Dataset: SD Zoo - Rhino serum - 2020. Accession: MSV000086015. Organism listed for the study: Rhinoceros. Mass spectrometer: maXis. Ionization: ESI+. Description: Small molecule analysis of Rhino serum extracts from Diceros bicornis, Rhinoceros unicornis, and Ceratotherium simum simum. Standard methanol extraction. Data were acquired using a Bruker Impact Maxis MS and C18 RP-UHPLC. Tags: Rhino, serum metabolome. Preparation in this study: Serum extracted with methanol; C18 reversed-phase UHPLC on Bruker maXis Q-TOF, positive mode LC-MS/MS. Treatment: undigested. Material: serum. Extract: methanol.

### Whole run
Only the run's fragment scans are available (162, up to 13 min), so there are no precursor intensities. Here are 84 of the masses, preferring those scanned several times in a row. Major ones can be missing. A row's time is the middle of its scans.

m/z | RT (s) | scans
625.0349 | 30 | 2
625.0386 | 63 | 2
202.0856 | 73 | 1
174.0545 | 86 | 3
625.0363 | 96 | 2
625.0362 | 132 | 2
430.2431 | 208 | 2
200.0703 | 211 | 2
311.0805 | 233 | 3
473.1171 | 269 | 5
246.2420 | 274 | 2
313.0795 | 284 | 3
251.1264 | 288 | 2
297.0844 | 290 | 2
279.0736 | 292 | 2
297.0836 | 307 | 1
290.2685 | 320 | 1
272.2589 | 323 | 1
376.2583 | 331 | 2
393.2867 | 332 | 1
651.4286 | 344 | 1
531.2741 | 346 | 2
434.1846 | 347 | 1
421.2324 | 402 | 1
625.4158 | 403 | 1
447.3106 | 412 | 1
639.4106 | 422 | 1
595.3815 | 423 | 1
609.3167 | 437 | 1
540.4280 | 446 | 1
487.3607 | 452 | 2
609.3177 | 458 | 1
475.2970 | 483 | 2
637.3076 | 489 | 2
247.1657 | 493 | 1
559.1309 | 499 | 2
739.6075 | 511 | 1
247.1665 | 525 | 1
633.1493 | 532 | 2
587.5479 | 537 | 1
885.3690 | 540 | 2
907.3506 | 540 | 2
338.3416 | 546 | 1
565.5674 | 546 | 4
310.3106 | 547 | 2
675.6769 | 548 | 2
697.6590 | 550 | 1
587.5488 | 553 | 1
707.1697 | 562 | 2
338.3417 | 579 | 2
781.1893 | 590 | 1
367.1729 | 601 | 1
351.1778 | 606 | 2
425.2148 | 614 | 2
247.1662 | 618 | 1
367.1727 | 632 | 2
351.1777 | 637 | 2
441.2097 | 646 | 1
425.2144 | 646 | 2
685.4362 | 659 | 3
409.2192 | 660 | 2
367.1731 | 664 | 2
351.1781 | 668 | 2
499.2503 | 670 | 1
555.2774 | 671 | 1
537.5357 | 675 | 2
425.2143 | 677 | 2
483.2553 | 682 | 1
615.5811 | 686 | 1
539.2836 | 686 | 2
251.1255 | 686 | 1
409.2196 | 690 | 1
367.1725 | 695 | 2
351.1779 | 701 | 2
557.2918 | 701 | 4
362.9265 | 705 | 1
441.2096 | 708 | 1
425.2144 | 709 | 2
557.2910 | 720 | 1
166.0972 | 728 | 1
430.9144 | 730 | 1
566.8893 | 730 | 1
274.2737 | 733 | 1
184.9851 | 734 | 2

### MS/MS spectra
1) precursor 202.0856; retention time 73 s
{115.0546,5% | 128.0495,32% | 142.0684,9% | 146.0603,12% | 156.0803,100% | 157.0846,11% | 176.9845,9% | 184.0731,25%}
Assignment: [M+H]+ of C12H11NO2, probably 3-quinolin-2-ylpropanoic acid, O=C(O)CCc1ccc2ccccc2n1.
Possible structures for C12H11NO2 [M+H]+ (probability): 3-quinolin-2-ylpropanoic acid, O=C(O)CCc1ccc2ccccc2n1 (0.71); other (0.29)
Annotated peaks: 115.0546: C9H7+ (C3H5NO2 lost); 128.0495: C9H6N+ from *c1ccc2ccccc2n1; 146.0603: C9H8NO+ (C3H4O lost); 156.0803: C11H10N+ (CH2O2 lost)

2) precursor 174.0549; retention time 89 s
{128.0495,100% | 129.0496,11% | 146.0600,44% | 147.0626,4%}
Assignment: [M+H]+ of C10H7NO2; best candidate, uncertain: 2-quinolinecarboxylic acid, O=C(O)c1ccc2ccccc2n1.
Possible structures for C10H7NO2 [M+H]+ (probability): 2-quinolinecarboxylic acid, O=C(O)c1ccc2ccccc2n1 (0.64); other (0.36)
Annotated peaks: 128.0495: C9H6N+ (CH2O2 lost); 146.0600: C9H8NO+ (CO lost)

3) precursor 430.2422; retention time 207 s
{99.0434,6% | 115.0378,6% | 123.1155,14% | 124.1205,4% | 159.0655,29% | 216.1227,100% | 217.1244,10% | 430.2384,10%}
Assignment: [M+H]+ of C21H35NO8, probably COC(=O)CCC(=O)OCCN1C(C)(C)CC(OC(=O)CCC(=O)OC)CC1(C)C. Class: Carboxylic acids and derivatives.
Possible structures for C21H35NO8 [M+H]+ (probability): COC(=O)CCC(=O)OCCN1C(C)(C)CC(OC(=O)CCC(=O)OC)CC1(C)C (0.78); other (0.22)
Annotated peaks: 99.0434: C5H7O2+; 159.0655: C7H11O4+ from *CCOC(=O)CCC(=O)OC; 216.1227: C10H18NO4+

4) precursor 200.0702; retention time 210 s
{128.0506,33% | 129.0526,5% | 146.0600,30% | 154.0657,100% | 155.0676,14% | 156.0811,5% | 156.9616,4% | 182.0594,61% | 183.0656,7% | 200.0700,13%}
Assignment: [M+H]+ of C12H9NO2, probably 3-quinolin-2-ylprop-2-enoic acid, O=C(O)C=Cc1ccc2ccccc2n1.
Possible structures for C12H9NO2 [M+H]+ (probability): 3-quinolin-2-ylprop-2-enoic acid, O=C(O)C=Cc1ccc2ccccc2n1 (0.74); other (0.26)
Annotated peaks: 128.0506: C9H6N+ from *c1ccc2ccccc2n1; 146.0600: C9H8NO+ (C3H2O lost); 154.0657: C11H8N+ (CH2O2 lost); 156.0811: C11H10N+ (CO2 lost); 182.0594: C12H8NO+ (H2O lost); 200.0700: C12H10NO2+ precursor

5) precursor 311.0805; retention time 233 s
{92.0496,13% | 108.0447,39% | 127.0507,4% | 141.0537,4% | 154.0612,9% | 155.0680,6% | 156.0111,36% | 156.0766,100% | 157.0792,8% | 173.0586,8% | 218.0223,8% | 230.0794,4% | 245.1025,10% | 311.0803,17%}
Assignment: [M+H]+ of C12H14N4O4S, probably Sulfadimethoxine, COc1cc(NS(=O)(=O)c2ccc(N)cc2)nc(OC)n1. Class: Benzene and substituted derivatives.
Possible structures for C12H14N4O4S [M+H]+ (probability): Sulfadimethoxine, COc1cc(NS(=O)(=O)c2ccc(N)cc2)nc(OC)n1 (0.79); sulphamoprine, COc1cc(OC)nc(NS(=O)(=O)c2ccc(N)cc2)n1 (0.09); Sulfadoxine, COc1ncnc(NS(=O)(=O)c2ccc(N)cc2)c1OC (0.05); other (0.07)
Annotated peaks: 92.0496: C6H6N+ from *c1ccc(N)cc1; 108.0447: C6H6NO+; 127.0507: C5H7N2O2+; 154.0612: C6H8N3O2+ from *Nc1cc(OC)nc(OC)n1; 156.0111: C6H6NO2S+ from *S(=O)(=O)c1ccc(N)cc1; 156.0766: C6H10N3O2+ from *Nc1cc(OC)nc(OC)n1; 218.0223: C6H8N3O4S+ from *S(=O)(=O)Nc1cc(OC)nc(OC)n1; 245.1025: C12H13N4O2+ (H2O2S lost); 311.0803: C12H15N4O4S+ precursor

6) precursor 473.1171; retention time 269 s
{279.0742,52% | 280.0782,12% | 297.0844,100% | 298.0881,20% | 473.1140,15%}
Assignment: Likely formula C20H19F3N2O8 ([M+H]+, ion C20H20F3N2O8+).

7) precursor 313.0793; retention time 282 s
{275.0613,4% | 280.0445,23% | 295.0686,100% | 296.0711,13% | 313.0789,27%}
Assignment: [M+H]+ of C14H11F3N2O3, probably 5-Hydroxyflunixin, Cc1c(Nc2ncc(O)cc2C(=O)O)cccc1C(F)(F)F. Class: Benzene and substituted derivatives.
Possible structures for C14H11F3N2O3 [M+H]+ (probability): 5-Hydroxyflunixin, Cc1c(Nc2ncc(O)cc2C(=O)O)cccc1C(F)(F)F (0.90); other (0.10)
Annotated peaks: 280.0445: C13H7F3N2O2+•; 295.0686: C14H10F3N2O2+ (H2O lost); 313.0789: C14H12F3N2O3+ precursor

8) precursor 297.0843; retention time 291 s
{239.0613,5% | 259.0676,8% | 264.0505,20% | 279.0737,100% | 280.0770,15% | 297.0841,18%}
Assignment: Neutral formula C14H11F3N2O2 ([M+H]+); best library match Flunixin, SMILES Cc1c(Nc2ncccc2C(=O)O)cccc1C(F)(F)F. No standard was run, so an isomer is possible. Compound class: Benzene and substituted derivatives.
Annotated peaks: 259.0676: C14H9F2N2O+; 264.0505: C13H7F3N2O+•; 279.0737: C14H10F3N2O+ (H2O lost); 297.0841: C14H12F3N2O2+ precursor

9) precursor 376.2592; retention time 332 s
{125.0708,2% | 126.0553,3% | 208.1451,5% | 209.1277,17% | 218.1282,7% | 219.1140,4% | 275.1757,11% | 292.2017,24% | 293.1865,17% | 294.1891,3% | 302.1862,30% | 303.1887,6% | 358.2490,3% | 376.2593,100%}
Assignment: [M+H]+ of C21H33N3O3, probably CC(C)(C)C(=O)Nc1cc(NC(=O)C(C)(C)C)cc(NC(=O)C(C)(C)C)c1. Class: Benzene and substituted derivatives.
Possible structures for C21H33N3O3 [M+H]+ (probability): CC(C)(C)C(=O)Nc1cc(NC(=O)C(C)(C)C)cc(NC(=O)C(C)(C)C)c1 (0.71); other (0.29)
Annotated peaks: 125.0708: C6H9N2O+; 126.0553: C6H8NO2+; 208.1451: C11H18N3O+; 209.1277: C11H17N2O2+; 218.1282: C12H16N3O+; 219.1140: C12H15N2O2+; 275.1757: C16H23N2O2+ from *c1cc(NC(=O)C(C)(C)C)cc(NC(=O)C(C)(C)C)c1; 292.2017: C16H26N3O2+ from *Nc1cc(NC(=O)C(C)(C)C)cc(NC(=O)C(C)(C)C)c1; 293.1865: C16H25N2O3+ (C5H9N lost); 302.1862: C17H24N3O2+ (C4H10O lost); 358.2490: C21H32N3O2+ (H2O lost); 376.2593: C21H34N3O3+ precursor

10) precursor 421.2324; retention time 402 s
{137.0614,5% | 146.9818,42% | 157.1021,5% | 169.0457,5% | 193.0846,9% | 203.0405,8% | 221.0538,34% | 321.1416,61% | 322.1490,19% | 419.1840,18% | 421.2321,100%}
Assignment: Neutral formula C18H39O7P ([M+Na]+); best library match Tri(butoxyethyl)phosphate, SMILES CCCCOCCOP(=O)(OCCOCCCC)OCCOCCCC. Belongs to Organic acids and derivatives / Organic phosphoric acids and derivatives.
Annotated peaks: 146.9818: C2H5NaO4P+; 421.2321: C18H39NaO7P+ precursor

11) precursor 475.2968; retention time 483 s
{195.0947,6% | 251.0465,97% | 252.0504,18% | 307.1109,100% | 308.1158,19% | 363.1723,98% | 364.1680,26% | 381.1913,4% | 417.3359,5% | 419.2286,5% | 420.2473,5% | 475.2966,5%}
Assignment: Likely formula C28H43O4P ([M+H]+, ion C28H44O4P+). Class: Organic phosphoric acids and derivatives.
Annotated peaks: 251.0465: C12H12O4P+; 307.1109: C16H20O4P+; 363.1723: C20H28O4P+; 475.2966: C28H44O4P+ precursor

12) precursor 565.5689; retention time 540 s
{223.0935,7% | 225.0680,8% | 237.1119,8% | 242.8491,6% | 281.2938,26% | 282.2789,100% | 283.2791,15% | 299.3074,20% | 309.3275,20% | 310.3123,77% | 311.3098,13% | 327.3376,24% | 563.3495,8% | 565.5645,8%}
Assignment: [M+H]+ of C36H72N2O2; probably N-[2-(hexadecanoylamino)ethyl]octadecanamide, CCCCCCCCCCCCCCCCCC(=O)NCCNC(=O)CCCCCCCCCCCCCCC or a near isomer.
Annotated peaks: 281.2938: C18H37N2+; 282.2789: C18H36NO+; 299.3074: C18H39N2O+; 309.3275: C20H41N2+; 310.3123: C20H40NO+; 327.3376: C20H43N2O+; 565.5645: C36H73N2O2+ precursor

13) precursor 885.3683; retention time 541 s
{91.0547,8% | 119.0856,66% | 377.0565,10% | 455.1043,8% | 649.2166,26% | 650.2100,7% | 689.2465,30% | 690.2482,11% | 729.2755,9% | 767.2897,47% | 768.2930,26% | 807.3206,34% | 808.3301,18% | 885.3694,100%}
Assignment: [M+H]+ of C53H58O8P2; best candidate, uncertain: CC(C)(c1ccccc1)c1ccc(OP2(=O)OCC3(CO2)COP(=O)(Oc2ccc(C(C)(C)c4ccccc4)cc2C(C)(C)c2ccccc2)OC3)c(C(C)(C)c2ccccc2)c1.
Possible structures for C53H58O8P2 [M+H]+ (probability): CC(C)(c1ccccc1)c1ccc(OP2(=O)OCC3(CO2)COP(=O)(Oc2ccc(C(C)(C)c4ccccc4)cc2C(C)(C)c2ccccc2)OC3)c(C(C)(C)c2ccccc2)c1 (0.55); other (0.45)
Annotated peaks: 91.0547: C7H7+; 119.0856: C9H11+; 729.2755: C41H47O8P2+; 768.2930: C51H46O3P2+•; 807.3206: C47H53O8P2+ (C6H6 lost); 808.3301: C47H54O8P2+•; 885.3694: C53H59O8P2+ precursor

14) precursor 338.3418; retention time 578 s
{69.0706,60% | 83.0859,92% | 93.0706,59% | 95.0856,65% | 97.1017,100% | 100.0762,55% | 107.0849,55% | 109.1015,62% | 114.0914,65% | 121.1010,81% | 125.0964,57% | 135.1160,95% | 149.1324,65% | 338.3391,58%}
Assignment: FA 22:1 amide, C22H43NO, [M+H]+ (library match). The chain is known only by its carbons and double bonds. Compound class: fatty acid amide.
Annotated peaks: 69.0706: C5H9+; 83.0859: C6H11+; 93.0706: C7H9+; 95.0856: C7H11+; 97.1017: C7H13+; 100.0762: C5H10NO+; 107.0849: C8H11+; 109.1015: C8H13+; 114.0914: C6H12NO+; 121.1010: C9H13+; 125.0964: C8H13O+; 135.1160: C10H15+; 149.1324: C11H17+; 338.3391: C22H44NO+ precursor

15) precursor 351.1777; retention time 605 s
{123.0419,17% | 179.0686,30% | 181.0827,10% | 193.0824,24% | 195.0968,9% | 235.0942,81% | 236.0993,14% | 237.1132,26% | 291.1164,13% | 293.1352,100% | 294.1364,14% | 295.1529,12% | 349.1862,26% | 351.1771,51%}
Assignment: Likely formula C17H28O6 ([M+Na]+, ion C17H28NaO6+).
Annotated peaks: 179.0686: C8H12NaO3+; 181.0827: C8H14NaO3+; 235.0942: C11H16NaO4+; 293.1352: C14H22NaO5+ (C3H6O lost); 351.1771: C17H28NaO6+ precursor

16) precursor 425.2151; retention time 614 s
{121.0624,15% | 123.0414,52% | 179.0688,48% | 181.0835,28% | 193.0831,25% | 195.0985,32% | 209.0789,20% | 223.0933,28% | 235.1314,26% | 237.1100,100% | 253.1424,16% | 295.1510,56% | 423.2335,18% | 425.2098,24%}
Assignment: Likely formula C20H34O8 ([M+Na]+, ion C20H34NaO8+).
Annotated peaks: 121.0624: C6H10NaO+; 179.0688: C8H12NaO3+; 181.0835: C8H14NaO3+; 193.0831: C9H14NaO3+; 195.0985: C9H16NaO3+; 209.0789: C9H14NaO4+; 223.0933: C10H16NaO4+; 235.1314: C12H20NaO3+; 295.1510: C14H24NaO5+

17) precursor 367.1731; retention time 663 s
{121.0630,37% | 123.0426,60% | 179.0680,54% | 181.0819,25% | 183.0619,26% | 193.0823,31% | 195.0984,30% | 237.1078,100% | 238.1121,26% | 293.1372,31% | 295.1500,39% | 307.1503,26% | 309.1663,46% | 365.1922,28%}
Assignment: Likely formula C17H28O7 ([M+Na]+, ion C17H28NaO7+). This scan alone may not settle the call.
Annotated peaks: 121.0630: C6H10NaO+; 179.0680: C8H12NaO3+; 183.0619: C7H12NaO4+; 195.0984: C9H16NaO3+; 307.1503: C15H24NaO5+ (C2H4O2 lost); 309.1663: C15H26NaO5+ (C2H2O2 lost)

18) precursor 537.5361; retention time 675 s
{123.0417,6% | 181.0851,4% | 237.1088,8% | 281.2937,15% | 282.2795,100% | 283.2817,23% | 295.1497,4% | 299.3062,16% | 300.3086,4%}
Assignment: Likely formula C34H68N2O2 ([M+H]+, ion C34H69N2O2+). This scan alone may not settle the call.
Possible structures for C34H68N2O2 [M+H]+ (probability): N-[2-(hexadecanoylamino)ethyl]hexadecanamide, CCCCCCCCCCCCCCCC(=O)NCCNC(=O)CCCCCCCCCCCCCCC (0.44); other (0.56)
Annotated peaks: 282.2795: C18H36NO+; 299.3062: C18H39N2O+

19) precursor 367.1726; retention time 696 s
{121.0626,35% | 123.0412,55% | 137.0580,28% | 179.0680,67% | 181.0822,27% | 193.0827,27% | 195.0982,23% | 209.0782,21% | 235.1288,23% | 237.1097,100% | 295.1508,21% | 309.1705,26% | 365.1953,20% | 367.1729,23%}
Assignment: Likely formula C17H28O7 ([M+Na]+, ion C17H28NaO7+). This scan alone may not settle the call.
Annotated peaks: 121.0626: C6H10NaO+; 137.0580: C6H10NaO2+; 179.0680: C8H12NaO3+; 193.0827: C9H14NaO3+; 209.0782: C9H14NaO4+; 295.1508: C14H24NaO5+ (C3H4O2 lost); 309.1705: C17H25O5+; 367.1729: C17H28NaO7+ precursor

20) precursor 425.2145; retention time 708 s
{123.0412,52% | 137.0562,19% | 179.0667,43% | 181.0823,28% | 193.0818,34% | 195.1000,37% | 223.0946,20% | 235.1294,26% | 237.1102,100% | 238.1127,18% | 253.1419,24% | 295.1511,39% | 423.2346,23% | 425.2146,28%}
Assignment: Likely formula C20H34O8 ([M+Na]+, ion C20H34NaO8+).
Annotated peaks: 195.1000: C9H16NaO3+; 223.0946: C10H16NaO4+; 235.1294: C12H20NaO3+; 253.1419: C12H22NaO4+; 295.1511: C14H24NaO5+; 425.2146: C20H34NaO8+ precursor

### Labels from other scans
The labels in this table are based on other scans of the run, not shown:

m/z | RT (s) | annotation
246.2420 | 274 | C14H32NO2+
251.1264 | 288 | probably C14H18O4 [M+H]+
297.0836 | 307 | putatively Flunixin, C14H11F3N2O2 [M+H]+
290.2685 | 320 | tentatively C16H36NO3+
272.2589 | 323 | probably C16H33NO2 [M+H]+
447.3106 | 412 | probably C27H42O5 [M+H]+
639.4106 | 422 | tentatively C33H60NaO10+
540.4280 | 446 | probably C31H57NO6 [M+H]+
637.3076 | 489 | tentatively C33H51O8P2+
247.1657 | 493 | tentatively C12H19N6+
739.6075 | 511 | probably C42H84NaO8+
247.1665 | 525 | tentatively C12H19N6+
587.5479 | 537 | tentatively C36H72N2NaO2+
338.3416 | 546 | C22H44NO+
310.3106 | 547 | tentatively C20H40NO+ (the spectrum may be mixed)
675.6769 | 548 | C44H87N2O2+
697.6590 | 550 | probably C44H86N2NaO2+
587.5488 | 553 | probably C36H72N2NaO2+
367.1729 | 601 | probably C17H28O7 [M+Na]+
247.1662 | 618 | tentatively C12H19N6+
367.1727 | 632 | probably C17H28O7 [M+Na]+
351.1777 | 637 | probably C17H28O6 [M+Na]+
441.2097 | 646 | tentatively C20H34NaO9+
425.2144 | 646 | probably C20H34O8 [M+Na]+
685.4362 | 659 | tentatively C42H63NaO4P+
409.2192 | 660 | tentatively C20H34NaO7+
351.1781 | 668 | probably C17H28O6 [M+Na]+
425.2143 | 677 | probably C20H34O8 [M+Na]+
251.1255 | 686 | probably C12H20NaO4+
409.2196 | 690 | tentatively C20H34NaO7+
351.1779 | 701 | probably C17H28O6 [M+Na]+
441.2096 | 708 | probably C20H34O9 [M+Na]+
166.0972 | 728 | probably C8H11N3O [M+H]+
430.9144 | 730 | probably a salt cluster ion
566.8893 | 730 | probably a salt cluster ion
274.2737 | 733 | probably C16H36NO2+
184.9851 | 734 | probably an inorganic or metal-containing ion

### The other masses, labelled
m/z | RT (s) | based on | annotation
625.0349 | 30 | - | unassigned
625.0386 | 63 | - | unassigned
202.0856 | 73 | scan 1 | likely 3-quinolin-2-ylpropanoic acid, C12H11NO2 [M+H]+
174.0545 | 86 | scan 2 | tentatively 2-quinolinecarboxylic acid, C10H7NO2 [M+H]+
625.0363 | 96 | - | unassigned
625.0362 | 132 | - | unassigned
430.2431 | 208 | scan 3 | likely COC(=O)CCC(=O)OCCN1C(C)(C)CC(OC(=O)CCC(=O)OC)CC1(C)C, C21H35NO8 [M+H]+, usually a lab contaminant
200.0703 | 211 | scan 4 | likely 3-quinolin-2-ylprop-2-enoic acid, C12H9NO2 [M+H]+
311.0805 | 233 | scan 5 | likely Sulfadimethoxine, C12H14N4O4S [M+H]+, often an added standard
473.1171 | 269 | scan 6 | probably C20H19F3N2O8 [M+H]+
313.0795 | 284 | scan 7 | likely 5-Hydroxyflunixin, C14H11F3N2O3 [M+H]+
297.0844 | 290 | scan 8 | putatively Flunixin, C14H11F3N2O2 [M+H]+
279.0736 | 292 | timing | probably [M+H-H2O]+ of the molecule that gives 297.0844 (putatively Flunixin)
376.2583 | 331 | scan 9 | likely CC(C)(C)C(=O)Nc1cc(NC(=O)C(C)(C)C)cc(NC(=O)C(C)(C)C)c1, C21H33N3O3 [M+H]+, usually a lab contaminant
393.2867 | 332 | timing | probably [M+NH4]+ of the molecule that gives 376.2583 (C21H33N3O3), usually a lab contaminant
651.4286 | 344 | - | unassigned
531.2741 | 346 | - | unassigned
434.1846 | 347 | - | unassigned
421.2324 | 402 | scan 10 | putatively Tri(butoxyethyl)phosphate, C18H39O7P [M+Na]+, usually a lab contaminant
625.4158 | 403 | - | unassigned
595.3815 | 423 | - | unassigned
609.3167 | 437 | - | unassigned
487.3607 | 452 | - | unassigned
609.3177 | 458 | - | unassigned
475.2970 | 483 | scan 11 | probably C28H43O4P [M+H]+
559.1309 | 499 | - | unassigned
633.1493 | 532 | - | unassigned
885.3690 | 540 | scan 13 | tentatively CC(C)(c1ccccc1)c1ccc(OP2(=O)OCC3(CO2)COP(=O)(Oc2ccc(C(C)(C)c4ccccc4)cc2C(C)(C)c2ccccc2)OC3)c(C(C)(C)c2ccccc2)c1, C53H58O8P2 [M+H]+, usually a lab contaminant
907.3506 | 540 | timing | probably [M+Na]+ of the molecule that gives 885.3690 (C53H58O8P2), usually a lab contaminant
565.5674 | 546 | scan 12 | likely N-[2-(hexadecanoylamino)ethyl]octadecanamide or an isomer, C36H72N2O2 [M+H]+, usually a lab contaminant
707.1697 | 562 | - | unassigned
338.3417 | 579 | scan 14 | putatively FA 22:1 amide, C22H43NO [M+H]+, usually a lab contaminant
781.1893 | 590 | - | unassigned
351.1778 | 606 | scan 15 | probably C17H28O6 [M+Na]+
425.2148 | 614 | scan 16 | probably C20H34O8 [M+Na]+
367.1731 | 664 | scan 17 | probably C17H28O7 [M+Na]+
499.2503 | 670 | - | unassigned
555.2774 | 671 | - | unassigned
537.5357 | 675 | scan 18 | probably C34H68N2O2 [M+H]+
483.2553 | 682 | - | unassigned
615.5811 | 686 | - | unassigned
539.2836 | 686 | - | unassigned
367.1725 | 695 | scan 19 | probably C17H28O7 [M+Na]+
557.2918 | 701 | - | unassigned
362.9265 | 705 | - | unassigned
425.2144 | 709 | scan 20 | probably C20H34O8 [M+Na]+
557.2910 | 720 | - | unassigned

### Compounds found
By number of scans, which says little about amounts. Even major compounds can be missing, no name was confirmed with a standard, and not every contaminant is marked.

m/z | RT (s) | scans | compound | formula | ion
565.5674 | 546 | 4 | likely N-[2-(hexadecanoylamino)ethyl]octadecanamide or an isomer, usually a lab contaminant | C36H72N2O2 | [M+H]+
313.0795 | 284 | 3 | likely 5-Hydroxyflunixin | C14H11F3N2O3 | [M+H]+
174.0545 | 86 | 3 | tentatively 2-quinolinecarboxylic acid | C10H7NO2 | [M+H]+
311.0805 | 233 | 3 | likely Sulfadimethoxine, often an added standard | C12H14N4O4S | [M+H]+
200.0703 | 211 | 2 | likely 3-quinolin-2-ylprop-2-enoic acid | C12H9NO2 | [M+H]+
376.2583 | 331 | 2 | likely CC(C)(C)C(=O)Nc1cc(NC(=O)C(C)(C)C)cc(NC(=O)C(C)(C)C)c1, usually a lab contaminant | C21H33N3O3 | [M+H]+
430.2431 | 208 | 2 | likely COC(=O)CCC(=O)OCCN1C(C)(C)CC(OC(=O)CCC(=O)OC)CC1(C)C, usually a lab contaminant | C21H35NO8 | [M+H]+
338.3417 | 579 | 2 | putatively FA 22:1 amide, usually a lab contaminant | C22H43NO | [M+H]+
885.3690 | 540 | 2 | tentatively CC(C)(c1ccccc1)c1ccc(OP2(=O)OCC3(CO2)COP(=O)(Oc2ccc(C(C)(C)c4ccccc4)cc2C(C)(C)c2ccccc2)OC3)c(C(C)(C)c2ccccc2)c1, usually a lab contaminant | C53H58O8P2 | [M+H]+
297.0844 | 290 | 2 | putatively Flunixin | C14H11F3N2O2 | [M+H]+
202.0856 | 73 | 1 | likely 3-quinolin-2-ylpropanoic acid | C12H11NO2 | [M+H]+
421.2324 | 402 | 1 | putatively Tri(butoxyethyl)phosphate, usually a lab contaminant | C18H39O7P | [M+Na]+